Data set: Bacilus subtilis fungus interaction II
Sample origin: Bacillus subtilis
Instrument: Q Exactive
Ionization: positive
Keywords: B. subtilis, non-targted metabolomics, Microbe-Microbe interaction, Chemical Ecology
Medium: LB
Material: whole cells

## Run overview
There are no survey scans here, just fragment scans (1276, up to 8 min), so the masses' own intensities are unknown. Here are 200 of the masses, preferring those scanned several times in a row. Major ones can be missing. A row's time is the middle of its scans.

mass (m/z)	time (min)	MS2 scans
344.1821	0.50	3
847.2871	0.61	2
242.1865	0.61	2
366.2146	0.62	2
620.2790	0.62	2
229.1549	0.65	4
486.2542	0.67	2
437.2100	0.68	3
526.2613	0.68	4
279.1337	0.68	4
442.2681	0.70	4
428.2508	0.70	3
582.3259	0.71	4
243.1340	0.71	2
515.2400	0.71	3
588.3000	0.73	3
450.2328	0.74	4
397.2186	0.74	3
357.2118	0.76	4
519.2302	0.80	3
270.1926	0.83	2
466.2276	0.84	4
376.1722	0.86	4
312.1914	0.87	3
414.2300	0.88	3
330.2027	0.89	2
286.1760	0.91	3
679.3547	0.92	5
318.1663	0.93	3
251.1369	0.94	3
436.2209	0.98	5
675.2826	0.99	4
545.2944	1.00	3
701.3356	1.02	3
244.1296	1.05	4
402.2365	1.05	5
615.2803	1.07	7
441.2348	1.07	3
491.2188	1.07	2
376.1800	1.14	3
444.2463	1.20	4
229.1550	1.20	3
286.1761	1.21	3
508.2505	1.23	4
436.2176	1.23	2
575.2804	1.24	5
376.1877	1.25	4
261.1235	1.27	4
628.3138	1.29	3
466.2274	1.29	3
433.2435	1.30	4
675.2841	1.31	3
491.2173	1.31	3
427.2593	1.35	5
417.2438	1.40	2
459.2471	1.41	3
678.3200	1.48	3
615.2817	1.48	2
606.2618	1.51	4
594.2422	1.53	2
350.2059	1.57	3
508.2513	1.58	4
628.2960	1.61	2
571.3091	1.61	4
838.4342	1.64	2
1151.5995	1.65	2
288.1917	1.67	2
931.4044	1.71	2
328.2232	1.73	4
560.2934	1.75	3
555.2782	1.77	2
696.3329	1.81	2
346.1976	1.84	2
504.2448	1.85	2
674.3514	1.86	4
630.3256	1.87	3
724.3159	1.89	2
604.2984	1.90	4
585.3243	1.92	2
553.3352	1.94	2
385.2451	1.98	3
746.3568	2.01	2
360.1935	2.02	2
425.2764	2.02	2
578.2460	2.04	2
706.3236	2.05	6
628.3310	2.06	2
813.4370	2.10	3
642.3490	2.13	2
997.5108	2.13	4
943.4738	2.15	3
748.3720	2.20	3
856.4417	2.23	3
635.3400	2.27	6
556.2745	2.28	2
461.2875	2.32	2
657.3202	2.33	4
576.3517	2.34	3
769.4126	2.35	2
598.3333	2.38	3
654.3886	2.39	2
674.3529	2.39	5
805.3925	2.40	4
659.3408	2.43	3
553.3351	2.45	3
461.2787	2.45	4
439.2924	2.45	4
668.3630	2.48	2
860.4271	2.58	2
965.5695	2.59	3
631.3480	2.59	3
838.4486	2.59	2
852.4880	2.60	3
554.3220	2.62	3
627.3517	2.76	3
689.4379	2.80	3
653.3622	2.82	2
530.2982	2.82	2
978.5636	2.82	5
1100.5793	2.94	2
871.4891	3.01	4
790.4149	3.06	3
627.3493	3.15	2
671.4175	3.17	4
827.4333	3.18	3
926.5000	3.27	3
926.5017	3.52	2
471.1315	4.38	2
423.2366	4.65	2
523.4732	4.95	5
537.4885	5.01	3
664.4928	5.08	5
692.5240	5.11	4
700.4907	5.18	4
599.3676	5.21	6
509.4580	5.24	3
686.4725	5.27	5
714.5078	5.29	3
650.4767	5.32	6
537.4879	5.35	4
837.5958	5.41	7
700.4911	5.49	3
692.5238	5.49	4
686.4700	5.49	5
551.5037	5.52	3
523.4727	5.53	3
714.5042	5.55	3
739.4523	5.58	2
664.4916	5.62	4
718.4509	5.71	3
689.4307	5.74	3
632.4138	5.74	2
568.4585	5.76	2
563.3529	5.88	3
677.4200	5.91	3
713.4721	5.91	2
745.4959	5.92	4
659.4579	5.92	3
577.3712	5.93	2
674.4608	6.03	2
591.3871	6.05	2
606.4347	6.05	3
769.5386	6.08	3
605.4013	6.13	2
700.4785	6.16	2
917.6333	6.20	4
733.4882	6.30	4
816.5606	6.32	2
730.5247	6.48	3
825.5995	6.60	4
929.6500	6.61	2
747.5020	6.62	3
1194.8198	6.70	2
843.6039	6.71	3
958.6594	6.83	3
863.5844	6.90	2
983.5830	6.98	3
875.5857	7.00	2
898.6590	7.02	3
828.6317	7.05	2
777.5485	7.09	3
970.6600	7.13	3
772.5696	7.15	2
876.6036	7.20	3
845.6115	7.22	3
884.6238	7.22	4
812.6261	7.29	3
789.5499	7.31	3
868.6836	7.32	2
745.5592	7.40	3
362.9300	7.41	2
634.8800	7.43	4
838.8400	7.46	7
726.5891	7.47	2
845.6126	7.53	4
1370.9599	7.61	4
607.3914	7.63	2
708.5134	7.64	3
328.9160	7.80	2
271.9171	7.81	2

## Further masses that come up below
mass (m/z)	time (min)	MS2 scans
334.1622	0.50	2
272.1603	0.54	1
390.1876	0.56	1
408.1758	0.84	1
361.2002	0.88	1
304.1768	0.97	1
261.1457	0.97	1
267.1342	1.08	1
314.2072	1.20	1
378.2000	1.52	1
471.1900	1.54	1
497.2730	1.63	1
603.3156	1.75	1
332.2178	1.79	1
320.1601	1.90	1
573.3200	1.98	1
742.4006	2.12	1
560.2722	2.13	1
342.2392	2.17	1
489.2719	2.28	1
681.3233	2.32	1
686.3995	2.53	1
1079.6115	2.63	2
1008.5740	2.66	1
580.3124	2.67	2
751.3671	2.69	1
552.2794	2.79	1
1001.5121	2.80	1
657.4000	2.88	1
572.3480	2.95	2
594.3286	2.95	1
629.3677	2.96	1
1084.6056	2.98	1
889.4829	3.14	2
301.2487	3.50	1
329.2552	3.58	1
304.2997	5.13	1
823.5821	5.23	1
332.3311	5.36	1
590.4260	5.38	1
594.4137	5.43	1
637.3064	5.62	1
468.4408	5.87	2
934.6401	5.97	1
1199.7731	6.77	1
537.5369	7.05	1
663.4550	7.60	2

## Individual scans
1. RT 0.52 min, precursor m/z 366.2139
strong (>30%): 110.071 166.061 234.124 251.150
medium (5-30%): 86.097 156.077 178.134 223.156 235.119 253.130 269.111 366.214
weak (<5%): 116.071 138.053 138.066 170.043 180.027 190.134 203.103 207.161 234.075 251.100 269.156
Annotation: [M+H]+ of C17H27N5O4; a weak lead is CC(C)CC(N)C(=O)NC(Cc1cnc[nH]1)C(=O)N1CCCC1C(=O)O or something close to it.
Chance of each structure for C17H27N5O4 [M+H]+: CC(C)CC(N)C(=O)NC(Cc1cnc[nH]1)C(=O)N1CCCC1C(=O)O: 0.39 | CCC(C)C(N)C(=O)NC(Cc1cnc[nH]1)C(=O)N1CCCC1C(=O)O: 0.17 | other: 0.44
Peak formulas, by exact mass: 86.097 C5H12N+ | 110.071 C5H8N3+ | 156.077 C6H10N3O2+ | 166.061 C7H8N3O2+ | 178.134 C10H16N3+ (C7H12N2O4 lost) | 223.156 C11H19N4O+ (C6H9NO3 lost) | 234.124 C12H16N3O2+ (C5H12N2O2 lost) | 235.119 C11H15N4O2+ (C6H13NO2 lost) | 251.150 C12H19N4O2+ (C5H9NO2 lost) | 253.130 C11H17N4O3+ (C6H11NO lost) | 269.111 C10H15N5O4+• | 366.214 C17H28N5O4+ (precursor)

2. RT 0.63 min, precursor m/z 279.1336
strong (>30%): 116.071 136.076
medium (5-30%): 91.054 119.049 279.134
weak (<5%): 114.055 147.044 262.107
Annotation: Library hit: tyrosyl-proline; C14H18N2O4; [M+H]+; NC(Cc1ccc(O)cc1)C(=O)N1CCCC1C(=O)O. Isomers are not excluded. Class: Carboxylic acids and derivatives.
Peak formulas, by exact mass: 91.054 C7H7+ benzyl/tropylium | 114.055 C5H8NO2+ from *N1CCCC1C(=O)O | 116.071 C5H10NO2+ from *N1CCCC1C(=O)O | 119.049 C8H7O+ (C6H12N2O3 lost) | 136.076 C8H10NO+ tyrosine immonium | 147.044 C9H7O2+ (C5H12N2O2 lost) | 262.107 C14H16NO4+ (NH3 lost) | 279.134 C14H19N2O4+ (precursor)

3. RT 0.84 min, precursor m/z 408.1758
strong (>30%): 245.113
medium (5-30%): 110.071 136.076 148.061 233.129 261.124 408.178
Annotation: Likely Tyr-Pro-Glu, NC(Cc1ccc(O)cc1)C(=O)N1CCCC1C(=O)NC(CCC(=O)O)C(=O)O or a close isomer (C19H25N3O7, [M+H]+).
Peak formulas, by exact mass: 110.071 C5H8N3+ | 136.076 C8H10NO+ | 148.061 C5H10NO4+ | 233.129 C13H17N2O2+ (C6H9NO5 lost) | 245.113 C10H17N2O5+ (C9H9NO2 lost) | 261.124 C14H17N2O3+ (C5H9NO4 lost) | 408.178 C19H26N3O7+ (precursor)

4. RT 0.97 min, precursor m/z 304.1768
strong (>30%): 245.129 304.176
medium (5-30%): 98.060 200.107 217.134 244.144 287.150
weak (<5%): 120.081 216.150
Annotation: Likely N=C(N)NCCCC1NC(=O)C(Cc2ccccc2)NC1=O or a close isomer (C15H21N5O2, [M+H]+). Likely class: Carboxylic acids and derivatives.
Peak formulas, by exact mass: 98.060 C5H8NO+ | 120.081 C8H10N+ (C7H12N4O2 lost) | 200.107 C13H14NO+ (C2H8N4O lost) | 217.134 C13H17N2O+ (C2H5N3O lost) | 244.144 C14H18N3O+ (CH4N2O lost) | 245.129 C14H17N2O2+ (CH5N3 lost) | 287.150 C15H19N4O2+ (NH3 lost) | 304.176 C15H22N5O2+ (precursor)

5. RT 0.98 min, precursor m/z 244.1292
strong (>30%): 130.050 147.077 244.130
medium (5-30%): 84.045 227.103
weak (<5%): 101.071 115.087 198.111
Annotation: [M+H]+ of C10H17N3O4; a weak lead is Pro-Gln, NC(=O)CCC(NC(=O)C1CCCN1)C(=O)O or something close to it. Likely class: Carboxylic acids and derivatives.
Peak formulas, by exact mass: 84.045 C4H6NO+ (C6H12N2O3 lost) | 115.087 C5H11N2O+ (C5H7NO3 lost) | 130.050 C5H8NO3+ (C5H10N2O lost) | 147.077 C5H11N2O3+ (C5H7NO lost) | 227.103 C10H15N2O4+ (NH3 lost) | 244.130 C10H18N3O4+ (precursor)

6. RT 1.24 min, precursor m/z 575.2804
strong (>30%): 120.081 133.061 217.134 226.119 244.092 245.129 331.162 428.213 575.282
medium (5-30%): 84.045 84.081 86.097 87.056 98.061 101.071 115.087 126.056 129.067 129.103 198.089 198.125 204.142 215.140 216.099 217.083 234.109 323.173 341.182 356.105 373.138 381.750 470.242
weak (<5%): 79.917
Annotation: Likely NC(=O)CCC(NC(=O)C1CCCN1C(=O)C1CCCN1C(=O)C(N)Cc1ccccc1)C(=O)NC(CO)C(=O)O or a close isomer (C27H38N6O8, [M+H]+). Likely class: Polypeptides.
Peak formulas, by exact mass: 84.045 C4H6NO+ | 84.081 C5H10N+ | 86.097 C5H12N+ | 87.056 C3H7N2O+ | 98.061 C5H8NO+ | 101.071 C4H9N2O+ | 115.087 C5H11N2O+ | 120.081 C8H10N+ | 126.056 C6H8NO2+ | 129.067 C5H9N2O2+ | 129.103 C6H13N2O+ | 133.061 C4H9N2O3+ | 198.125 C9H16N3O2+ | 215.140 C10H19N2O3+ | 217.134 C13H17N2O+ | 226.119 C10H16N3O3+ | 234.109 C8H16N3O5+ | 244.092 C9H14N3O5+ | 245.129 C14H17N2O2+ | 323.173 C15H23N4O4+ | 331.162 C13H23N4O6+ | 341.182 C15H25N4O5+ | 428.213 C18H30N5O7+ (C9H9NO lost) | 470.242 C24H32N5O5+ (C3H7NO3 lost) | 575.282 C27H39N6O8+ (precursor)

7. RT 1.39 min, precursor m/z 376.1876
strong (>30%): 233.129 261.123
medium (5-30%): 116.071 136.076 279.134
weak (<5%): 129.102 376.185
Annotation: Likely Pro-Tyr-Pro, O=C(NC(Cc1ccc(O)cc1)C(=O)N1CCCC1C(=O)O)C1CCCN1 or a close isomer (C19H25N3O5, [M+H]+).
Peak formulas, by exact mass: 116.071 C5H10NO2+ | 136.076 C8H10NO+ | 233.129 C13H17N2O2+ (C6H9NO3 lost) | 261.123 C14H17N2O3+ (C5H9NO2 lost) | 279.134 C14H19N2O4+ (C5H7NO lost) | 376.185 C19H26N3O5+ (precursor)

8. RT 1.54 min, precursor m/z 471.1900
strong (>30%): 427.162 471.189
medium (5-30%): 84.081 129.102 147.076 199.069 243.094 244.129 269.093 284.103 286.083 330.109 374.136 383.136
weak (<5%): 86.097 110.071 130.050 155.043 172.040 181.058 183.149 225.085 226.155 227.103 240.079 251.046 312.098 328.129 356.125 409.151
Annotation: Likely CSCCC(NC(=O)C(NC(=O)C(N)C(C)O)C(C)O)C(=O)N1CCCC1C(=O)O or a close isomer (C18H32N4O7S, [M+Na]+). Likely class: Carboxylic acids and derivatives.
Peak formulas, by exact mass: 84.081 C5H10N+ | 86.097 C5H12N+ | 110.071 C5H8N3+ | 129.102 C6H13N2O+ | 130.050 C5H8NO3+ | 147.076 C5H11N2O3+ | 155.043 C4H8N2NaO3+ | 181.058 C6H10N2NaO3+ | 183.149 C10H19N2O+ | 199.069 C6H12N2NaO4+ | 244.129 C10H18N3O4+ | 286.083 C9H17N3NaO4S+ (C9H15NO3 lost) | 328.129 C12H23N3NaO4S+ (C6H9NO3 lost) | 330.109 C11H21N3NaO5S+ (C7H11NO2 lost) | 356.125 C13H23N3NaO5S+ (C5H9NO2 lost) | 383.136 C14H24N4NaO5S+ (C4H8O2 lost) | 409.151 C16H26N4NaO5S+ (C2H6O2 lost) | 427.162 C16H28N4NaO6S+ (C2H4O lost) | 471.189 C18H32N4NaO7S+ (precursor)

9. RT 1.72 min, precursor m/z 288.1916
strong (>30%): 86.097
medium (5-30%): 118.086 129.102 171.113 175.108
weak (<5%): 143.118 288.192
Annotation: [M+H]+ of C13H25N3O4; a weak lead is Ile-Gly-Val, CCC(C)C(N)C(=O)NCC(=O)NC(C(=O)O)C(C)C or something close to it. Likely class: Polypeptides.
Peak formulas, by exact mass: 86.097 C5H12N+ | 118.086 C5H12NO2+ (C8H14N2O2 lost) | 129.102 C6H13N2O+ (C7H13NO3 lost) | 143.118 C7H15N2O+ (C6H11NO3 lost) | 171.113 C8H15N2O2+ (C5H11NO2 lost) | 175.108 C7H15N2O3+ (C6H11NO lost) | 288.192 C13H26N3O4+ (precursor)

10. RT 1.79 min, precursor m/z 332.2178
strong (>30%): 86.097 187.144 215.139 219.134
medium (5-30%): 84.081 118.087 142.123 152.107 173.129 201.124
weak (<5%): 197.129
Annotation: [M+H]+ of C15H29N3O5; a weak lead is Ile-Thr-Val, CCC(C)C(N)C(=O)NC(C(=O)NC(C(=O)O)C(C)C)C(C)O or something close to it. Likely class: Polypeptides.
Chance of each structure for C15H29N3O5 [M+H]+: Ile-Thr-Val, CCC(C)C(N)C(=O)NC(C(=O)NC(C(=O)O)C(C)C)C(C)O: 0.41 | Leu-Thr-Val, CC(C)CC(N)C(=O)NC(C(=O)NC(C(=O)O)C(C)C)C(C)O: 0.07 | other: 0.52
Peak formulas, by exact mass: 84.081 C5H10N+ | 86.097 C5H12N+ | 118.087 C5H12NO2+ | 142.123 C8H16NO+ (C7H14N2O4 lost) | 152.107 C9H14NO+ (C6H16N2O4 lost) | 173.129 C8H17N2O2+ (C7H13NO3 lost) | 187.144 C9H19N2O2+ (C6H11NO3 lost) | 201.124 C9H17N2O3+ (C6H13NO2 lost) | 215.139 C10H19N2O3+ (C5H11NO2 lost) | 219.134 C9H19N2O4+ (C6H11NO lost)

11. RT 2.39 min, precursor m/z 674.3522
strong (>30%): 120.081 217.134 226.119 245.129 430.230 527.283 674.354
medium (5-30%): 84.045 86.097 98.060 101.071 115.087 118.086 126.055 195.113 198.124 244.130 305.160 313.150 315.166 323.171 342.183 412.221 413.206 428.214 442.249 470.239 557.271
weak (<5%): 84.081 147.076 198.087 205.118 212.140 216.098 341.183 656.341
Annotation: Likely CC(C)C(NC(=O)C(CO)NC(=O)C(CCC(N)=O)NC(=O)C1CCCN1C(=O)C1CCCN1C(=O)C(N)Cc1ccccc1)C(=O)O or a close isomer (C32H47N7O9, [M+H]+). Likely class: Polypeptides.
Peak formulas, by exact mass: 84.045 C4H6NO+ | 86.097 C5H12N+ | 98.060 C5H8NO+ | 101.071 C4H9N2O+ | 115.087 C5H11N2O+ | 118.086 C5H12NO2+ | 120.081 C8H10N+ | 126.055 C6H8NO2+ | 195.113 C10H15N2O2+ | 198.087 C8H12N3O3+ | 198.124 C9H16N3O2+ | 212.140 C10H18N3O2+ | 217.134 C13H17N2O+ | 226.119 C10H16N3O3+ | 245.129 C14H17N2O2+ | 342.183 C19H24N3O3+ | 428.214 C18H30N5O7+ | 430.230 C18H32N5O7+ | 442.249 C16H36N5O9+ | 527.283 C23H39N6O8+ (C9H9NO lost) | 557.271 C27H37N6O7+ (C5H11NO2 lost) | 656.341 C32H46N7O8+ (H2O lost) | 674.354 C32H48N7O9+ (precursor)

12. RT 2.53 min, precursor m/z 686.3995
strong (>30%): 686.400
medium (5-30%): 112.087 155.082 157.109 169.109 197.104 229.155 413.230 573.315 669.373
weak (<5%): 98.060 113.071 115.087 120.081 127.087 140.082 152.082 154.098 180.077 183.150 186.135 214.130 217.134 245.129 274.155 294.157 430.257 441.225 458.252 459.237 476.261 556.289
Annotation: [M+H]+ of C33H51N9O7; a weak lead is CCC(C)C(NC(=O)C1CCCN1C(=O)C(Cc1ccccc1)NC(=O)C1CCCN1C(=O)CNC(=O)C(N)CCCNC(=N)N)C(=O)O or something close to it. Likely class: Polypeptides.
Peak formulas, by exact mass: 98.060 C5H8NO+ | 112.087 C5H10N3+ | 115.087 C5H11N2O+ | 120.081 C8H10N+ | 127.087 C6H11N2O+ | 140.082 C6H10N3O+ | 152.082 C7H10N3O+ | 154.098 C7H12N3O+ | 155.082 C7H11N2O2+ | 157.109 C6H13N4O+ | 169.109 C7H13N4O+ | 183.150 C10H19N2O+ | 186.135 C7H16N5O+ | 197.104 C8H13N4O2+ | 214.130 C8H16N5O2+ | 217.134 C13H17N2O+ | 229.155 C11H21N2O3+ | 245.129 C14H17N2O2+ | 441.225 C22H29N6O4+ | 556.289 C27H38N7O6+ (C6H14N2O lost) | 573.315 C27H41N8O6+ (C6H11NO lost) | 669.373 C33H49N8O7+ (NH3 lost) | 686.400 C33H52N9O7+ (precursor)

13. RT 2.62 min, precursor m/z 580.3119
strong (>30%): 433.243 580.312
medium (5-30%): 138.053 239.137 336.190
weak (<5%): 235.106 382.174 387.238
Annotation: Likely CC(C)C(N)C(=O)NC(C(=O)N1CCCC1C(=O)N1CCCC1C(=O)NC(Cc1ccccc1)C(=O)O)C(C)C or a close isomer (C29H43N5O6, [M+Na]+). Likely class: Polypeptides.
Peak formulas, by exact mass: 138.053 C5H9NNaO2+ | 235.106 C10H16N2NaO3+ | 239.137 C10H20N2NaO3+ | 580.312 C29H43N5NaO6+ (precursor)

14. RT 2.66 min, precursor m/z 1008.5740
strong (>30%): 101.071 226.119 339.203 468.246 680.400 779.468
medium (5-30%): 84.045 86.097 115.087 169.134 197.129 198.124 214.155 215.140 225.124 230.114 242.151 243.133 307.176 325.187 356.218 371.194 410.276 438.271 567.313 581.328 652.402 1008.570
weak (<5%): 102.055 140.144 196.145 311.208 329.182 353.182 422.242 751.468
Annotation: [M+H]+ of C46H77N11O14; a weak lead is CCC(C)C(NC(=O)C(CCC(=O)O)NC(=O)C(CC(C)C)NC(=O)C(CCC(N)=O)NC(=O)C1CCCN1C(=O)C(N)C(C)C)C(=O)NC(C(=O)N1CCCC1C(=O)NC(CC(N)=O)C(=O)O)C(C)C or something close to it.
Chance of each structure for C46H77N11O14 [M+H]+: CCC(C)C(NC(=O)C(CCC(=O)O)NC(=O)C(CC(C)C)NC(=O)C(CCC(N)=O)NC(=O)C1CCCN1C(=O)C(N)C(C)C)C(=O)NC(C(=O)N1CCCC1C(=O)NC(CC(N)=O)C(=O)O)C(C)C: 0.24 | other: 0.76
Peak formulas, by exact mass: 84.045 C4H6NO+ | 86.097 C5H12N+ | 101.071 C4H9N2O+ | 115.087 C5H11N2O+ | 169.134 C9H17N2O+ | 196.145 C10H18N3O+ | 197.129 C10H17N2O2+ | 198.124 C9H16N3O2+ | 214.155 C10H20N3O2+ | 215.140 C10H19N2O3+ | 225.124 C11H17N2O3+ | 226.119 C10H16N3O3+ | 242.151 C11H20N3O3+ | 243.133 C11H19N2O4+ | 1008.570 C46H78N11O14+ (precursor)

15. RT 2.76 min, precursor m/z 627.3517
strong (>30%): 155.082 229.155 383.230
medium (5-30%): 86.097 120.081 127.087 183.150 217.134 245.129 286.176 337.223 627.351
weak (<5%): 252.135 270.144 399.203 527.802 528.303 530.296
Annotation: Likely Isoleucine, L-prolyl-phenylalanyl-prolylglycyl-prolyl-, CCC(C)C(NC(=O)C1CCCN1C(=O)CNC(=O)C1CCCN1C(=O)C(Cc1ccccc1)NC(=O)C1CCCN1)C(=O)O or a close isomer (C32H46N6O7, [M+H]+). Likely class: Polypeptides.
Peak formulas, by exact mass: 86.097 C5H12N+ | 120.081 C8H10N+ | 127.087 C6H11N2O+ | 155.082 C7H11N2O2+ | 183.150 C10H19N2O+ | 217.134 C13H17N2O+ | 229.155 C11H21N2O3+ | 245.129 C14H17N2O2+ | 252.135 C12H18N3O3+ | 286.176 C13H24N3O4+ | 383.230 C18H31N4O5+ | 530.296 C27H40N5O6+ (C5H7NO lost) | 627.351 C32H47N6O7+ (precursor)

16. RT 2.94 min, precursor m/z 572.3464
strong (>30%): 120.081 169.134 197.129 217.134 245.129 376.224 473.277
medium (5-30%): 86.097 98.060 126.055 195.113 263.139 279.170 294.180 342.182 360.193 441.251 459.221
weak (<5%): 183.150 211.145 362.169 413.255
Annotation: [M+H]+ of C30H45N5O6; a weak lead is CC(C)CC(NC(=O)C(Cc1ccccc1)NC(=O)C1CCCN1C(=O)C1CCCN1C(=O)C(N)C(C)C)C(=O)O or something close to it.
Peak formulas, by exact mass: 86.097 C5H12N+ | 98.060 C5H8NO+ | 120.081 C8H10N+ | 126.055 C6H8NO2+ | 169.134 C9H17N2O+ | 195.113 C10H15N2O2+ | 197.129 C10H17N2O2+ | 217.134 C13H17N2O+ | 245.129 C14H17N2O2+ | 263.139 C14H19N2O3+ | 279.170 C15H23N2O3+ | 294.180 C15H24N3O3+ | 342.182 C19H24N3O3+ | 360.193 C19H26N3O4+ | 376.224 C20H30N3O4+ (C10H16N2O2 lost) | 441.251 C24H33N4O4+ (C6H13NO2 lost) | 473.277 C25H37N4O5+ (C5H9NO lost)

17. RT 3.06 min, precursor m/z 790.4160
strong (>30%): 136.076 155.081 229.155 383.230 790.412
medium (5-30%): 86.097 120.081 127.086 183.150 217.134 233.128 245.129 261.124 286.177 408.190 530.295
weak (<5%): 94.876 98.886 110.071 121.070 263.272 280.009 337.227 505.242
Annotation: Likely CCC(C)C(NC(=O)C1CCCN1C(=O)CNC(=O)C1CCCN1C(=O)C(Cc1ccccc1)NC(=O)C1CCCN1C(=O)C(N)Cc1ccc(O)cc1)C(=O)O or a close isomer (C41H55N7O9, [M+H]+).
Peak formulas, by exact mass: 86.097 C5H12N+ | 110.071 C5H8N3+ | 120.081 C8H10N+ | 127.086 C6H11N2O+ | 136.076 C8H10NO+ | 155.081 C7H11N2O2+ | 183.150 C10H19N2O+ | 217.134 C13H17N2O+ | 229.155 C11H21N2O3+ | 233.128 C13H17N2O2+ | 245.129 C14H17N2O2+ | 261.124 C14H17N2O3+ | 408.190 C18H26N5O6+ | 790.412 C41H56N7O9+ (precursor)

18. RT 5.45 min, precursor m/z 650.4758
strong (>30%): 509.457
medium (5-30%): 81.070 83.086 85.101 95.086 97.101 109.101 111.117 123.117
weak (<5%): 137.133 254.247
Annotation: Level 3: PE 29:0 | C34H68NO8P | [M+H]+. Only the total of carbons and double bonds is known.
Peak formulas, by exact mass: 81.070 C6H9+ | 83.086 C6H11+ | 85.101 C6H13+ | 95.086 C7H11+ | 97.101 C7H13+ | 109.101 C8H13+ | 111.117 C8H15+ | 123.117 C9H15+ | 137.133 C10H17+ | 509.457 C32H61O4+ (C2H8NO4P lost)

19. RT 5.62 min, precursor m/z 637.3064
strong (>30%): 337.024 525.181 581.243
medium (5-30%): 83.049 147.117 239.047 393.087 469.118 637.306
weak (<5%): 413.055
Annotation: [M+H]+ of C33H50O8P2; best candidate, uncertain: CC(C)(C)c1ccc(OP2(=O)OCC3(CO2)COP(=O)(Oc2ccc(C(C)(C)C)cc2C(C)(C)C)OC3)c(C(C)(C)C)c1. Likely class: Organic phosphoric acids and derivatives.
Chance of each structure for C33H50O8P2 [M+H]+: CC(C)(C)c1ccc(OP2(=O)OCC3(CO2)COP(=O)(Oc2ccc(C(C)(C)C)cc2C(C)(C)C)OC3)c(C(C)(C)C)c1: 0.65 | other: 0.35
Peak formulas, by exact mass: 83.049 C5H7O+ | 147.117 C11H15+ | 239.047 C11H12O4P+ | 337.024 C11H15O8P2+ | 393.087 C15H23O8P2+ | 469.118 C21H27O8P2+ (C12H24 lost) | 525.181 C25H35O8P2+ (C8H16 lost) | 581.243 C29H43O8P2+ (C4H8 lost) | 637.306 C33H51O8P2+ (precursor)

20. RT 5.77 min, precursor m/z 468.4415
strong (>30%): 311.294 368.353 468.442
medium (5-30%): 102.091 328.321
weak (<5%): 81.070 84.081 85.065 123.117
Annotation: Likely CCCCCCCCCCCCCCCCCC(=O)OCCN1C(C)(C)CC(O)CC1(C)C or a close isomer (C29H57NO3, [M+H]+). Likely class: Fatty Acyls.
Peak formulas, by exact mass: 85.065 C5H9O+ | 102.091 C5H12NO+ | 123.117 C9H15+ | 311.294 C20H39O2+ (C9H19NO lost) | 328.321 C20H42NO2+ (C9H16O lost) | 368.353 C23H46NO2+ (C6H12O lost) | 468.442 C29H58NO3+ (precursor)

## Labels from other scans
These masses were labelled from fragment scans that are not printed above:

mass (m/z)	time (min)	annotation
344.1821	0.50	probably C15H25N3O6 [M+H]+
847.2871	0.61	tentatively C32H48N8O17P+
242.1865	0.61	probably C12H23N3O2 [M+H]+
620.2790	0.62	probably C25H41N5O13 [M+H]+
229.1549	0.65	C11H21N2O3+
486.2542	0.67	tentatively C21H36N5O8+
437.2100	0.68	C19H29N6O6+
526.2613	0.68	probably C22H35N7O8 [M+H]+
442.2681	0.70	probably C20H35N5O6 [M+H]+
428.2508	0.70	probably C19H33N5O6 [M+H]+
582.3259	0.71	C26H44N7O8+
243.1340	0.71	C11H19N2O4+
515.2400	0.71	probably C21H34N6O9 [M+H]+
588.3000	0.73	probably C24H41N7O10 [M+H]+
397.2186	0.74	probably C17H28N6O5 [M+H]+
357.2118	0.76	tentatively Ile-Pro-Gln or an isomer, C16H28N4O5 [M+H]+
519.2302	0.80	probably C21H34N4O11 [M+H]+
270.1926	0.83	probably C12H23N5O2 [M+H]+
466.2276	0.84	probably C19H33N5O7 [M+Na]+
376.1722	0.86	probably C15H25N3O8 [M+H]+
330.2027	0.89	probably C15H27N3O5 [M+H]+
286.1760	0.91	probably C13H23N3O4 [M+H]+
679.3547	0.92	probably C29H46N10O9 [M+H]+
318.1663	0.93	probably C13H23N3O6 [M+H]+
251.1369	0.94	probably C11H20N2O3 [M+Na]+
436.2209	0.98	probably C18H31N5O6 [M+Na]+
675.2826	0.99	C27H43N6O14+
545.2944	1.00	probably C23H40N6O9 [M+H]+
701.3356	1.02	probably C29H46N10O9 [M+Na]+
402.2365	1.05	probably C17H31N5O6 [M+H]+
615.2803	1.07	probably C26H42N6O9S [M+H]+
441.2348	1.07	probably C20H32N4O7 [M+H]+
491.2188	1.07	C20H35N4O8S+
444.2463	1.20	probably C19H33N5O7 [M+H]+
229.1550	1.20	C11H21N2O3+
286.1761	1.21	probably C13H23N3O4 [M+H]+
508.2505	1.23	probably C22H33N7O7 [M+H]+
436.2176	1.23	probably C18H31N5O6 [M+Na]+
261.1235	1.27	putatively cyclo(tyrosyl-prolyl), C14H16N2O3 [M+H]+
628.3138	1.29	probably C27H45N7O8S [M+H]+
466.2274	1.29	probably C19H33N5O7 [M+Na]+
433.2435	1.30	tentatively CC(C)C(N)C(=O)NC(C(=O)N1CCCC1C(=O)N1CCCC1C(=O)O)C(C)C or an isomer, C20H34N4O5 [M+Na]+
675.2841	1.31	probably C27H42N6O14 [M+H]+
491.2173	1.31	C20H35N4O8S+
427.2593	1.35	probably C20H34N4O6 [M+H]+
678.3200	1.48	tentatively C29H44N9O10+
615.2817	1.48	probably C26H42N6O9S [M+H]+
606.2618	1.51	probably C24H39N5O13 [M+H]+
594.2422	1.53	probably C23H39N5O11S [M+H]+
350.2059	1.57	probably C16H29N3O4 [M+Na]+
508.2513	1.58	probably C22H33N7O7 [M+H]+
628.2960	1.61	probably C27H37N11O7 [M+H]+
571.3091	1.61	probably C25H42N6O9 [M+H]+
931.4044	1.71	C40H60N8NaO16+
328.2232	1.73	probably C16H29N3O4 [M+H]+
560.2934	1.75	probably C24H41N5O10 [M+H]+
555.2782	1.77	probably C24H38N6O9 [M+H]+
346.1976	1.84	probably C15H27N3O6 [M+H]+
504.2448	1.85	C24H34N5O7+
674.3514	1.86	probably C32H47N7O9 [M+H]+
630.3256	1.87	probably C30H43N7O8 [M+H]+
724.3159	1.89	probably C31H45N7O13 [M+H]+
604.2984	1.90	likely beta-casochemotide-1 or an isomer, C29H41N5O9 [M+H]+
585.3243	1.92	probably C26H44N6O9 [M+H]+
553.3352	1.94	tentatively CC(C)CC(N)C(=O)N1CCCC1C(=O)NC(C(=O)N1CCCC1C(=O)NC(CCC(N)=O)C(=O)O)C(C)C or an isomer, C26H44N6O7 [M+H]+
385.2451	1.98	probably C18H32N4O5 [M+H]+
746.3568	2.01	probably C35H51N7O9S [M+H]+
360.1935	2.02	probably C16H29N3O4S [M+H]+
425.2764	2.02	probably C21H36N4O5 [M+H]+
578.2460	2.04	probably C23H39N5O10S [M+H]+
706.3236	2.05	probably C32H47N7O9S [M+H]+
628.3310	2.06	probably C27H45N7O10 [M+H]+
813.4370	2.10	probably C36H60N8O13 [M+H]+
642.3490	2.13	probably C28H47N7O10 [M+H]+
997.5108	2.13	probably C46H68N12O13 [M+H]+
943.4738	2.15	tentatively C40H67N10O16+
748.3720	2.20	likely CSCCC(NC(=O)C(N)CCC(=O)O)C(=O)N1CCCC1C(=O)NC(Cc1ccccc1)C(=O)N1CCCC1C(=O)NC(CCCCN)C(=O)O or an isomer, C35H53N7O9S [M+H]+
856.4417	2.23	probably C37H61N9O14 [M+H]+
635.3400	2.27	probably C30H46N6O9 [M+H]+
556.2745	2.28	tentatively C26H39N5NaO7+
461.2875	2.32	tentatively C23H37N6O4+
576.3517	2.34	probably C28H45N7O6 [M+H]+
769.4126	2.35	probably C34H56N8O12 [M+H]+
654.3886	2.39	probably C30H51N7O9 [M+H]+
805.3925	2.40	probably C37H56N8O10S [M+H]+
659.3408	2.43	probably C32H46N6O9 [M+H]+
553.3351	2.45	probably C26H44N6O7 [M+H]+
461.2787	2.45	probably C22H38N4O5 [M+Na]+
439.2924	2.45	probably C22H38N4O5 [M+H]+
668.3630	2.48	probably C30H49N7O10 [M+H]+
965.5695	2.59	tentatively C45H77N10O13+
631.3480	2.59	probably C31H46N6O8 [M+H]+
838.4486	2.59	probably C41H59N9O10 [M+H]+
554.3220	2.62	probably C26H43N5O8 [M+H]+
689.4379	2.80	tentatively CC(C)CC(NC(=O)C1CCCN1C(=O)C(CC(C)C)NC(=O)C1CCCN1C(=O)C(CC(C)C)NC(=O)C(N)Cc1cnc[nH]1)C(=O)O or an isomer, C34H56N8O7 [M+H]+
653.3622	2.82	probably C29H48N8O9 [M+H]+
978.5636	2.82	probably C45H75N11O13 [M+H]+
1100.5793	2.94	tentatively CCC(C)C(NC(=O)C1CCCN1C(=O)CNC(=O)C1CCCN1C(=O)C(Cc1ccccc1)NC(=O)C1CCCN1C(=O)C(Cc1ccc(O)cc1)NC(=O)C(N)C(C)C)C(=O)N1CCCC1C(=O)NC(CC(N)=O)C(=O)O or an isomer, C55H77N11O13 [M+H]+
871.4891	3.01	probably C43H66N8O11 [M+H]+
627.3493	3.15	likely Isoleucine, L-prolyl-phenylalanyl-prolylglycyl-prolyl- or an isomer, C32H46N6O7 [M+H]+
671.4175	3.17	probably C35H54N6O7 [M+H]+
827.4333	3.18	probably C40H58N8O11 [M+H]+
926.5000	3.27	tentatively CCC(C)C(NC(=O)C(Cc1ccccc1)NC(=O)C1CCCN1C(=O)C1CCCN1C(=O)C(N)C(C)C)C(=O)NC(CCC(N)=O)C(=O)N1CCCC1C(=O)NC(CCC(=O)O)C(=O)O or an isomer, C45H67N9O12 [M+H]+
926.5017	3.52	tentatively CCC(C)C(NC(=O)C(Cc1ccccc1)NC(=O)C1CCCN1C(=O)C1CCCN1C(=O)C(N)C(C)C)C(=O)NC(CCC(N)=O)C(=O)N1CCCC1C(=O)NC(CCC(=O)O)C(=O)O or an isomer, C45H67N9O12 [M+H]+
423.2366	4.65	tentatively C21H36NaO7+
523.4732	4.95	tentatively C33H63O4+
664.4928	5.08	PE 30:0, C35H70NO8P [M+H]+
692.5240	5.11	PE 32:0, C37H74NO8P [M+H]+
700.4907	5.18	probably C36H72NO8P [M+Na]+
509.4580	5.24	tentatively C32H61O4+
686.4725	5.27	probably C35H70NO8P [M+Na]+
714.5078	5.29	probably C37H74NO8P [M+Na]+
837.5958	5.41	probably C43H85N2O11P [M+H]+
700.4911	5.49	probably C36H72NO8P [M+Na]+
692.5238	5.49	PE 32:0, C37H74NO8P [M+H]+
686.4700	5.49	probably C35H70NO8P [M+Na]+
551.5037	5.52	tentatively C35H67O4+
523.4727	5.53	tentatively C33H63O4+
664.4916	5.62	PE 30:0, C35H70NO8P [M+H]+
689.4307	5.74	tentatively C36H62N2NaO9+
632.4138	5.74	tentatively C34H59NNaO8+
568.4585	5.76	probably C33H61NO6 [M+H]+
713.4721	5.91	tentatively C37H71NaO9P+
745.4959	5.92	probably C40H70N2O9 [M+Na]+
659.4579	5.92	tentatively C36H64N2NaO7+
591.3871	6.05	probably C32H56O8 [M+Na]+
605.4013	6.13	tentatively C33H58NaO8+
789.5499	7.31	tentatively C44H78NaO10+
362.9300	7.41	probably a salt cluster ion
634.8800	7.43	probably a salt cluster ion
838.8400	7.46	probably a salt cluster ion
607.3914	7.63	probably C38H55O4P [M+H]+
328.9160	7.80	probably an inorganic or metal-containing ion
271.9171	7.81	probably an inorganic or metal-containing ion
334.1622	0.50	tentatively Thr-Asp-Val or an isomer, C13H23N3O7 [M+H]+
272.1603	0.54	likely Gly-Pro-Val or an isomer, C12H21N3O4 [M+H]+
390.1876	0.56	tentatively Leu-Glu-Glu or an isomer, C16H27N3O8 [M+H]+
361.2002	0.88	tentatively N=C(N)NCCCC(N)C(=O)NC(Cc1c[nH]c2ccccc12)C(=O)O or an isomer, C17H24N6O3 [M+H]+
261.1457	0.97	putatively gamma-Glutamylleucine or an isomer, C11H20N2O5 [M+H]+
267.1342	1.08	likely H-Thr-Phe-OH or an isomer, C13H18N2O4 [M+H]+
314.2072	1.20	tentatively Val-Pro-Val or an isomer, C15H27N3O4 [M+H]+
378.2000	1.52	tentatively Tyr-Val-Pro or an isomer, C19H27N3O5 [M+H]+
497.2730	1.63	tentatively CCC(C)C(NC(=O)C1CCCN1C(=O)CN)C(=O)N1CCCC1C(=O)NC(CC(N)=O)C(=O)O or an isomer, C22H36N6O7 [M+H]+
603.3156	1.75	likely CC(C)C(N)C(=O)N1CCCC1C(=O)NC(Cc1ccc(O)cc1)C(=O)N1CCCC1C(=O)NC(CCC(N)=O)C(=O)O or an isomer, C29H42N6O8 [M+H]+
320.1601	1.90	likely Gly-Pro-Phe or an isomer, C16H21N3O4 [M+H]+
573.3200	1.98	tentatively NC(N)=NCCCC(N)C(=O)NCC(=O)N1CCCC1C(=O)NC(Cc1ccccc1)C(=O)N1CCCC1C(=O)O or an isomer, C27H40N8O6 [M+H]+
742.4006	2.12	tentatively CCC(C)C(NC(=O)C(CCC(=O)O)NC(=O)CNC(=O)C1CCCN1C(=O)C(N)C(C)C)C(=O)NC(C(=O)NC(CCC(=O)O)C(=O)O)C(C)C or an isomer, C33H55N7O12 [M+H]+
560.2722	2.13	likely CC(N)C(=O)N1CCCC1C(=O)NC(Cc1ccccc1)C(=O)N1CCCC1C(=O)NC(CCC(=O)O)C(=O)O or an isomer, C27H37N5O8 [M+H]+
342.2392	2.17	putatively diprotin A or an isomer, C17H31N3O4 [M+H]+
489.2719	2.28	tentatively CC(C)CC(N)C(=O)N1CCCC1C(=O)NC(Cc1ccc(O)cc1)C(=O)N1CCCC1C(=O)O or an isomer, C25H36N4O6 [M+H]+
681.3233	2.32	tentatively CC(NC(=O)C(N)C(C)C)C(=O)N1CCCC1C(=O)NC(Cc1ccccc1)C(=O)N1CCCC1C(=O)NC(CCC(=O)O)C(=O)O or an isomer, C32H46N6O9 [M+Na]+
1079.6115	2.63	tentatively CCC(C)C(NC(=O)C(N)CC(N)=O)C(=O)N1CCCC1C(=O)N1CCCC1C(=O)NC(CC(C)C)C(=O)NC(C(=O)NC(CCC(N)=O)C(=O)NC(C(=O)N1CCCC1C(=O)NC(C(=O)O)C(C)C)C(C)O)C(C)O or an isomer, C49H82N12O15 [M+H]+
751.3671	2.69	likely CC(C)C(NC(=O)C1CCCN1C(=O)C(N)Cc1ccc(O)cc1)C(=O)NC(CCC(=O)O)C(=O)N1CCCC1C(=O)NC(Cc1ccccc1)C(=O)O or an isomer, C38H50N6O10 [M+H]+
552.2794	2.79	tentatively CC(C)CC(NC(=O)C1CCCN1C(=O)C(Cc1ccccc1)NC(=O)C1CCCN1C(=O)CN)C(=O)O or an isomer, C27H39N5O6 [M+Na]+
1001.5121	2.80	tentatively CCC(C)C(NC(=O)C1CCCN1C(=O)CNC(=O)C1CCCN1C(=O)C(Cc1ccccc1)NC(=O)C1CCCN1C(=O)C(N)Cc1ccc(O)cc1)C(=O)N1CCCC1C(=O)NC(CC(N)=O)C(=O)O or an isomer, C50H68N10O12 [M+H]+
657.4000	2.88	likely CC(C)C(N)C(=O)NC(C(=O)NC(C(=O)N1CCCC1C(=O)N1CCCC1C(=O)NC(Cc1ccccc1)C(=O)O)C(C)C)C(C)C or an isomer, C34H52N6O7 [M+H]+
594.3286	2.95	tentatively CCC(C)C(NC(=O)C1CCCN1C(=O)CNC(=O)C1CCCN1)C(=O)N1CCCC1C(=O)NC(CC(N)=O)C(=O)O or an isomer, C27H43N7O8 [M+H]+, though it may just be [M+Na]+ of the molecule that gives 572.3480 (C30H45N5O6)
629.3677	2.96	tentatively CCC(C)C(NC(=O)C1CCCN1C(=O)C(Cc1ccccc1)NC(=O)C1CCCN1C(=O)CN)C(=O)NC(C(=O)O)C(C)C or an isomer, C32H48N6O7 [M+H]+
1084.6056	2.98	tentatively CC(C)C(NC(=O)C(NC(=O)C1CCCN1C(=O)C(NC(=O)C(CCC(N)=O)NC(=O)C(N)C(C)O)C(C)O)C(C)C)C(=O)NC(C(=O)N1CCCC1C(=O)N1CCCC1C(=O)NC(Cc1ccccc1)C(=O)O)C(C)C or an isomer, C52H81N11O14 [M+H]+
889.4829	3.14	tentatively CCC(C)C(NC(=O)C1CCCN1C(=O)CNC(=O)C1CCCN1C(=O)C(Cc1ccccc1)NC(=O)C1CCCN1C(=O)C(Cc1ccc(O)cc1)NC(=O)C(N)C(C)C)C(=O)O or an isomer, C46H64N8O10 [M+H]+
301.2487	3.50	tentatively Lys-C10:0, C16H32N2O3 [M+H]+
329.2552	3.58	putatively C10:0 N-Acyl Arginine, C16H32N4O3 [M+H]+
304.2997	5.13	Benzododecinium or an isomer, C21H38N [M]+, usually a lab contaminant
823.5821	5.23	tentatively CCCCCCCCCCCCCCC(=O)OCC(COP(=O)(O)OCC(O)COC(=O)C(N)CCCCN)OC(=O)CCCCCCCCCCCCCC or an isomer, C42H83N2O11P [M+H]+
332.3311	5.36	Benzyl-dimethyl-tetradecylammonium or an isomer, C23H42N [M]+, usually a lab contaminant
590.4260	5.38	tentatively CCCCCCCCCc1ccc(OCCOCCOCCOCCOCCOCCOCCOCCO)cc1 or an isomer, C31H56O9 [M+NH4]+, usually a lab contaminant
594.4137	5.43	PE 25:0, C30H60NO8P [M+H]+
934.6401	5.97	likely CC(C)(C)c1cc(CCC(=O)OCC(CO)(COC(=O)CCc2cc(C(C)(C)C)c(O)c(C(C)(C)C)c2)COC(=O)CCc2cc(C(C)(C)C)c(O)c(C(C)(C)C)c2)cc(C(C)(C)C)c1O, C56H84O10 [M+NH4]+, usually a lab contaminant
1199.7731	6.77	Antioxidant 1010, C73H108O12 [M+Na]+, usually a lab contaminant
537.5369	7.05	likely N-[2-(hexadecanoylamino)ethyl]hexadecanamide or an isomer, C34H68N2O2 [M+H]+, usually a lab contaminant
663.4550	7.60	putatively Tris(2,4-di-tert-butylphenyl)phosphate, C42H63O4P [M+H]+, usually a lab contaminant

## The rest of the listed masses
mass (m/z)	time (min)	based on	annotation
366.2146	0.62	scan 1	tentatively CC(C)CC(N)C(=O)NC(Cc1cnc[nH]1)C(=O)N1CCCC1C(=O)O or an isomer, C17H27N5O4 [M+H]+
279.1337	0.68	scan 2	putatively tyrosyl-proline, C14H18N2O4 [M+H]+
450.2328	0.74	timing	probably [M+Na]+ of the molecule that gives 428.2508 (C19H33N5O6)
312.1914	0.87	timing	probably [M+H-H2O]+ of the molecule that gives 330.2027 (C15H27N3O5)
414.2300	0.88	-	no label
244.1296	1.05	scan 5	tentatively Pro-Gln or an isomer, C10H17N3O4 [M+H]+
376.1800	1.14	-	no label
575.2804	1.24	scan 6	likely NC(=O)CCC(NC(=O)C1CCCN1C(=O)C1CCCN1C(=O)C(N)Cc1ccccc1)C(=O)NC(CO)C(=O)O or an isomer, C27H38N6O8 [M+H]+
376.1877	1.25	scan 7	likely Pro-Tyr-Pro or an isomer, C19H25N3O5 [M+H]+
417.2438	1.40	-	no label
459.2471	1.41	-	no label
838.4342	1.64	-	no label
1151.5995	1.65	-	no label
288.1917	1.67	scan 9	tentatively Ile-Gly-Val or an isomer, C13H25N3O4 [M+H]+
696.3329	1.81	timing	probably [M+Na]+ of the molecule that gives 674.3514 (C32H47N7O9)
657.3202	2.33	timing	probably [M+Na]+ of the molecule that gives 635.3400 (C30H46N6O9)
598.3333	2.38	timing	probably [M+Na]+ of the molecule that gives 576.3517 (C28H45N7O6)
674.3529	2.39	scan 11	likely CC(C)C(NC(=O)C(CO)NC(=O)C(CCC(N)=O)NC(=O)C1CCCN1C(=O)C1CCCN1C(=O)C(N)Cc1ccccc1)C(=O)O or an isomer, C32H47N7O9 [M+H]+
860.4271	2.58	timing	probably [M+Na]+ of the molecule that gives 838.4486 (C41H59N9O10)
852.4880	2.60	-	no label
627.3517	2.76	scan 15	likely Isoleucine, L-prolyl-phenylalanyl-prolylglycyl-prolyl- or an isomer, C32H46N6O7 [M+H]+
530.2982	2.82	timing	probably [M+H]+ of the molecule that gives 552.2794 (C27H39N5O6)
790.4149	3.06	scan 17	likely CCC(C)C(NC(=O)C1CCCN1C(=O)CNC(=O)C1CCCN1C(=O)C(Cc1ccccc1)NC(=O)C1CCCN1C(=O)C(N)Cc1ccc(O)cc1)C(=O)O or an isomer, C41H55N7O9 [M+H]+
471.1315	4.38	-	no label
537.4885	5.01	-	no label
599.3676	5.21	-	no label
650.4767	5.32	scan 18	PE 29:0, C34H68NO8P [M+H]+
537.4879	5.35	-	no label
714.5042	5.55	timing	probably [M+Na]+ of the molecule that gives 692.5238 (PE 32:0)
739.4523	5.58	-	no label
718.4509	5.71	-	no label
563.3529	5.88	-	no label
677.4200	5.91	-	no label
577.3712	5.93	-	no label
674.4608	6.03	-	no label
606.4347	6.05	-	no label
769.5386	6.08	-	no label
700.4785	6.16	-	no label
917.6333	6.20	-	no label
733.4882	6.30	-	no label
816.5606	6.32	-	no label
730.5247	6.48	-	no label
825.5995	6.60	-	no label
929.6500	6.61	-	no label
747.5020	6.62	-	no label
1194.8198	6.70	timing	probably [M+NH4]+ of the molecule that gives 1199.7731 (Antioxidant 1010), usually a lab contaminant
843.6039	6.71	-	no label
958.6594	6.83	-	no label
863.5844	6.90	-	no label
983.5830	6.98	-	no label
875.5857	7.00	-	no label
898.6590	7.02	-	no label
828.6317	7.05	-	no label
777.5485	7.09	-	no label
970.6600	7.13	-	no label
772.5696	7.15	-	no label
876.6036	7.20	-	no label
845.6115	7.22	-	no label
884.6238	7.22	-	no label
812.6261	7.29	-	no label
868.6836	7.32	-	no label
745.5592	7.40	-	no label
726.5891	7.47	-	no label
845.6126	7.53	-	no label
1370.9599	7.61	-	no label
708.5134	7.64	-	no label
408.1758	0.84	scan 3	likely Tyr-Pro-Glu or an isomer, C19H25N3O7 [M+H]+
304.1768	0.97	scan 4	likely N=C(N)NCCCC1NC(=O)C(Cc2ccccc2)NC1=O or an isomer, C15H21N5O2 [M+H]+
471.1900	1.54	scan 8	likely CSCCC(NC(=O)C(NC(=O)C(N)C(C)O)C(C)O)C(=O)N1CCCC1C(=O)O or an isomer, C18H32N4O7S [M+Na]+
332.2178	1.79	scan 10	tentatively Ile-Thr-Val or an isomer, C15H29N3O5 [M+H]+
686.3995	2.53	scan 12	tentatively CCC(C)C(NC(=O)C1CCCN1C(=O)C(Cc1ccccc1)NC(=O)C1CCCN1C(=O)CNC(=O)C(N)CCCNC(=N)N)C(=O)O or an isomer, C33H51N9O7 [M+H]+
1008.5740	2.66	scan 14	tentatively CCC(C)C(NC(=O)C(CCC(=O)O)NC(=O)C(CC(C)C)NC(=O)C(CCC(N)=O)NC(=O)C1CCCN1C(=O)C(N)C(C)C)C(=O)NC(C(=O)N1CCCC1C(=O)NC(CC(N)=O)C(=O)O)C(C)C or an isomer, C46H77N11O14 [M+H]+
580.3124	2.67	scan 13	likely CC(C)C(N)C(=O)NC(C(=O)N1CCCC1C(=O)N1CCCC1C(=O)NC(Cc1ccccc1)C(=O)O)C(C)C or an isomer, C29H43N5O6 [M+Na]+
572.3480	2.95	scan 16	tentatively CC(C)CC(NC(=O)C(Cc1ccccc1)NC(=O)C1CCCN1C(=O)C1CCCN1C(=O)C(N)C(C)C)C(=O)O or an isomer, C30H45N5O6 [M+H]+
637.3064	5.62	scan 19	tentatively CC(C)(C)c1ccc(OP2(=O)OCC3(CO2)COP(=O)(Oc2ccc(C(C)(C)C)cc2C(C)(C)C)OC3)c(C(C)(C)C)c1, C33H50O8P2 [M+H]+, usually a lab contaminant
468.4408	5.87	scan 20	likely CCCCCCCCCCCCCCCCCC(=O)OCCN1C(C)(C)CC(O)CC1(C)C or an isomer, C29H57NO3 [M+H]+, usually a lab contaminant

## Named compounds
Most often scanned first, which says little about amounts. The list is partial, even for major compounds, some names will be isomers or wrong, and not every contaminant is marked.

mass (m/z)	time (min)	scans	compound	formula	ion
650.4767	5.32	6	PE 29:0	C34H68NO8P	[M+H]+
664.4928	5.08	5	PE 30:0	C35H70NO8P	[M+H]+
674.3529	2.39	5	likely CC(C)C(NC(=O)C(CO)NC(=O)C(CCC(N)=O)NC(=O)C1CCCN1C(=O)C1CCCN1C(=O)C(N)Cc1ccccc1)C(=O)O or an isomer	C32H47N7O9	[M+H]+
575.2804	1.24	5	likely NC(=O)CCC(NC(=O)C1CCCN1C(=O)C1CCCN1C(=O)C(N)Cc1ccccc1)C(=O)NC(CO)C(=O)O or an isomer	C27H38N6O8	[M+H]+
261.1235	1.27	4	putatively cyclo(tyrosyl-prolyl)	C14H16N2O3	[M+H]+
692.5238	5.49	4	PE 32:0	C37H74NO8P	[M+H]+
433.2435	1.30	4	tentatively CC(C)C(N)C(=O)NC(C(=O)N1CCCC1C(=O)N1CCCC1C(=O)O)C(C)C or an isomer	C20H34N4O5	[M+Na]+
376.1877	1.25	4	likely Pro-Tyr-Pro or an isomer	C19H25N3O5	[M+H]+
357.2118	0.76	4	tentatively Ile-Pro-Gln or an isomer	C16H28N4O5	[M+H]+
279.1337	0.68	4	putatively tyrosyl-proline	C14H18N2O4	[M+H]+
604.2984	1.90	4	likely beta-casochemotide-1 or an isomer	C29H41N5O9	[M+H]+
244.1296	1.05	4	tentatively Pro-Gln or an isomer	C10H17N3O4	[M+H]+
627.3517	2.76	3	likely Isoleucine, L-prolyl-phenylalanyl-prolylglycyl-prolyl- or an isomer	C32H46N6O7	[M+H]+
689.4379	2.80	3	tentatively CC(C)CC(NC(=O)C1CCCN1C(=O)C(CC(C)C)NC(=O)C1CCCN1C(=O)C(CC(C)C)NC(=O)C(N)Cc1cnc[nH]1)C(=O)O or an isomer	C34H56N8O7	[M+H]+
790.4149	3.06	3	likely CCC(C)C(NC(=O)C1CCCN1C(=O)CNC(=O)C1CCCN1C(=O)C(Cc1ccccc1)NC(=O)C1CCCN1C(=O)C(N)Cc1ccc(O)cc1)C(=O)O or an isomer	C41H55N7O9	[M+H]+
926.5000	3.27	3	tentatively CCC(C)C(NC(=O)C(Cc1ccccc1)NC(=O)C1CCCN1C(=O)C1CCCN1C(=O)C(N)C(C)C)C(=O)NC(CCC(N)=O)C(=O)N1CCCC1C(=O)NC(CCC(=O)O)C(=O)O or an isomer	C45H67N9O12	[M+H]+
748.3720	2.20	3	likely CSCCC(NC(=O)C(N)CCC(=O)O)C(=O)N1CCCC1C(=O)NC(Cc1ccccc1)C(=O)N1CCCC1C(=O)NC(CCCCN)C(=O)O or an isomer	C35H53N7O9S	[M+H]+
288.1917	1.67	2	tentatively Ile-Gly-Val or an isomer	C13H25N3O4	[M+H]+
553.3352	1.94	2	tentatively CC(C)CC(N)C(=O)N1CCCC1C(=O)NC(C(=O)N1CCCC1C(=O)NC(CCC(N)=O)C(=O)O)C(C)C or an isomer	C26H44N6O7	[M+H]+
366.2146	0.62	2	tentatively CC(C)CC(N)C(=O)NC(Cc1cnc[nH]1)C(=O)N1CCCC1C(=O)O or an isomer	C17H27N5O4	[M+H]+
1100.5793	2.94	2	tentatively CCC(C)C(NC(=O)C1CCCN1C(=O)CNC(=O)C1CCCN1C(=O)C(Cc1ccccc1)NC(=O)C1CCCN1C(=O)C(Cc1ccc(O)cc1)NC(=O)C(N)C(C)C)C(=O)N1CCCC1C(=O)NC(CC(N)=O)C(=O)O or an isomer	C55H77N11O13	[M+H]+
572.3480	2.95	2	tentatively CC(C)CC(NC(=O)C(Cc1ccccc1)NC(=O)C1CCCN1C(=O)C1CCCN1C(=O)C(N)C(C)C)C(=O)O or an isomer	C30H45N5O6	[M+H]+
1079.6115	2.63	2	tentatively CCC(C)C(NC(=O)C(N)CC(N)=O)C(=O)N1CCCC1C(=O)N1CCCC1C(=O)NC(CC(C)C)C(=O)NC(C(=O)NC(CCC(N)=O)C(=O)NC(C(=O)N1CCCC1C(=O)NC(C(=O)O)C(C)C)C(C)O)C(C)O or an isomer	C49H82N12O15	[M+H]+
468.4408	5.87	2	likely CCCCCCCCCCCCCCCCCC(=O)OCCN1C(C)(C)CC(O)CC1(C)C or an isomer, usually a lab contaminant	C29H57NO3	[M+H]+
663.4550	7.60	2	putatively Tris(2,4-di-tert-butylphenyl)phosphate, usually a lab contaminant	C42H63O4P	[M+H]+
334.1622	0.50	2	tentatively Thr-Asp-Val or an isomer	C13H23N3O7	[M+H]+
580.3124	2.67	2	likely CC(C)C(N)C(=O)NC(C(=O)N1CCCC1C(=O)N1CCCC1C(=O)NC(Cc1ccccc1)C(=O)O)C(C)C or an isomer	C29H43N5O6	[M+Na]+
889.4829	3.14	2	tentatively CCC(C)C(NC(=O)C1CCCN1C(=O)CNC(=O)C1CCCN1C(=O)C(Cc1ccccc1)NC(=O)C1CCCN1C(=O)C(Cc1ccc(O)cc1)NC(=O)C(N)C(C)C)C(=O)O or an isomer	C46H64N8O10	[M+H]+
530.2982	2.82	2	tentatively CC(C)CC(NC(=O)C1CCCN1C(=O)C(Cc1ccccc1)NC(=O)C1CCCN1C(=O)CN)C(=O)O or an isomer	C27H39N5O6	probably [M+H]+
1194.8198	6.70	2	Antioxidant 1010, usually a lab contaminant	C73H108O12	probably [M+NH4]+
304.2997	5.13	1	Benzododecinium or an isomer, usually a lab contaminant	C21H38N	[M]+
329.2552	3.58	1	putatively C10:0 N-Acyl Arginine	C16H32N4O3	[M+H]+
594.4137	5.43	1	PE 25:0	C30H60NO8P	[M+H]+
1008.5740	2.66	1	tentatively CCC(C)C(NC(=O)C(CCC(=O)O)NC(=O)C(CC(C)C)NC(=O)C(CCC(N)=O)NC(=O)C1CCCN1C(=O)C(N)C(C)C)C(=O)NC(C(=O)N1CCCC1C(=O)NC(CC(N)=O)C(=O)O)C(C)C or an isomer	C46H77N11O14	[M+H]+
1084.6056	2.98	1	tentatively CC(C)C(NC(=O)C(NC(=O)C1CCCN1C(=O)C(NC(=O)C(CCC(N)=O)NC(=O)C(N)C(C)O)C(C)O)C(C)C)C(=O)NC(C(=O)N1CCCC1C(=O)N1CCCC1C(=O)NC(Cc1ccccc1)C(=O)O)C(C)C or an isomer	C52H81N11O14	[M+H]+
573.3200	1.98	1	tentatively NC(N)=NCCCC(N)C(=O)NCC(=O)N1CCCC1C(=O)NC(Cc1ccccc1)C(=O)N1CCCC1C(=O)O or an isomer	C27H40N8O6	[M+H]+
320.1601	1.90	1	likely Gly-Pro-Phe or an isomer	C16H21N3O4	[M+H]+
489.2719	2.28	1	tentatively CC(C)CC(N)C(=O)N1CCCC1C(=O)NC(Cc1ccc(O)cc1)C(=O)N1CCCC1C(=O)O or an isomer	C25H36N4O6	[M+H]+
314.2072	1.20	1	tentatively Val-Pro-Val or an isomer	C15H27N3O4	[M+H]+
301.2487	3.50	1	tentatively Lys-C10:0	C16H32N2O3	[M+H]+
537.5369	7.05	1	likely N-[2-(hexadecanoylamino)ethyl]hexadecanamide or an isomer, usually a lab contaminant	C34H68N2O2	[M+H]+
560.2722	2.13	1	likely CC(N)C(=O)N1CCCC1C(=O)NC(Cc1ccccc1)C(=O)N1CCCC1C(=O)NC(CCC(=O)O)C(=O)O or an isomer	C27H37N5O8	[M+H]+
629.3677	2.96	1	tentatively CCC(C)C(NC(=O)C1CCCN1C(=O)C(Cc1ccccc1)NC(=O)C1CCCN1C(=O)CN)C(=O)NC(C(=O)O)C(C)C or an isomer	C32H48N6O7	[M+H]+
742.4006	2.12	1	tentatively CCC(C)C(NC(=O)C(CCC(=O)O)NC(=O)CNC(=O)C1CCCN1C(=O)C(N)C(C)C)C(=O)NC(C(=O)NC(CCC(=O)O)C(=O)O)C(C)C or an isomer	C33H55N7O12	[M+H]+
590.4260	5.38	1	tentatively CCCCCCCCCc1ccc(OCCOCCOCCOCCOCCOCCOCCOCCO)cc1 or an isomer, usually a lab contaminant	C31H56O9	[M+NH4]+
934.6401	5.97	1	likely CC(C)(C)c1cc(CCC(=O)OCC(CO)(COC(=O)CCc2cc(C(C)(C)C)c(O)c(C(C)(C)C)c2)COC(=O)CCc2cc(C(C)(C)C)c(O)c(C(C)(C)C)c2)cc(C(C)(C)C)c1O, usually a lab contaminant	C56H84O10	[M+NH4]+
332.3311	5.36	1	Benzyl-dimethyl-tetradecylammonium or an isomer, usually a lab contaminant	C23H42N	[M]+
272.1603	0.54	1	likely Gly-Pro-Val or an isomer	C12H21N3O4	[M+H]+
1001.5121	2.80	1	tentatively CCC(C)C(NC(=O)C1CCCN1C(=O)CNC(=O)C1CCCN1C(=O)C(Cc1ccccc1)NC(=O)C1CCCN1C(=O)C(N)Cc1ccc(O)cc1)C(=O)N1CCCC1C(=O)NC(CC(N)=O)C(=O)O or an isomer	C50H68N10O12	[M+H]+
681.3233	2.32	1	tentatively CC(NC(=O)C(N)C(C)C)C(=O)N1CCCC1C(=O)NC(Cc1ccccc1)C(=O)N1CCCC1C(=O)NC(CCC(=O)O)C(=O)O or an isomer	C32H46N6O9	[M+Na]+
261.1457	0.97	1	putatively gamma-Glutamylleucine or an isomer	C11H20N2O5	[M+H]+
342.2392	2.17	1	putatively diprotin A or an isomer	C17H31N3O4	[M+H]+
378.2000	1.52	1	tentatively Tyr-Val-Pro or an isomer	C19H27N3O5	[M+H]+
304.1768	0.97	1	likely N=C(N)NCCCC1NC(=O)C(Cc2ccccc2)NC1=O or an isomer	C15H21N5O2	[M+H]+
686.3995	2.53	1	tentatively CCC(C)C(NC(=O)C1CCCN1C(=O)C(Cc1ccccc1)NC(=O)C1CCCN1C(=O)CNC(=O)C(N)CCCNC(=N)N)C(=O)O or an isomer	C33H51N9O7	[M+H]+
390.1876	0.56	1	tentatively Leu-Glu-Glu or an isomer	C16H27N3O8	[M+H]+
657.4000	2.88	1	likely CC(C)C(N)C(=O)NC(C(=O)NC(C(=O)N1CCCC1C(=O)N1CCCC1C(=O)NC(Cc1ccccc1)C(=O)O)C(C)C)C(C)C or an isomer	C34H52N6O7	[M+H]+
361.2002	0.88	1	tentatively N=C(N)NCCCC(N)C(=O)NC(Cc1c[nH]c2ccccc12)C(=O)O or an isomer	C17H24N6O3	[M+H]+
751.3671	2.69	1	likely CC(C)C(NC(=O)C1CCCN1C(=O)C(N)Cc1ccc(O)cc1)C(=O)NC(CCC(=O)O)C(=O)N1CCCC1C(=O)NC(Cc1ccccc1)C(=O)O or an isomer	C38H50N6O10	[M+H]+
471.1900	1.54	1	likely CSCCC(NC(=O)C(NC(=O)C(N)C(C)O)C(C)O)C(=O)N1CCCC1C(=O)O or an isomer	C18H32N4O7S	[M+Na]+
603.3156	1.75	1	likely CC(C)C(N)C(=O)N1CCCC1C(=O)NC(Cc1ccc(O)cc1)C(=O)N1CCCC1C(=O)NC(CCC(N)=O)C(=O)O or an isomer	C29H42N6O8	[M+H]+
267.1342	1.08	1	likely H-Thr-Phe-OH or an isomer	C13H18N2O4	[M+H]+
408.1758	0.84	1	likely Tyr-Pro-Glu or an isomer	C19H25N3O7	[M+H]+
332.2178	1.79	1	tentatively Ile-Thr-Val or an isomer	C15H29N3O5	[M+H]+
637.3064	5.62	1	tentatively CC(C)(C)c1ccc(OP2(=O)OCC3(CO2)COP(=O)(Oc2ccc(C(C)(C)C)cc2C(C)(C)C)OC3)c(C(C)(C)C)c1, usually a lab contaminant	C33H50O8P2	[M+H]+
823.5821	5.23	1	tentatively CCCCCCCCCCCCCCC(=O)OCC(COP(=O)(O)OCC(O)COC(=O)C(N)CCCCN)OC(=O)CCCCCCCCCCCCCC or an isomer	C42H83N2O11P	[M+H]+
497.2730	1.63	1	tentatively CCC(C)C(NC(=O)C1CCCN1C(=O)CN)C(=O)N1CCCC1C(=O)NC(CC(N)=O)C(=O)O or an isomer	C22H36N6O7	[M+H]+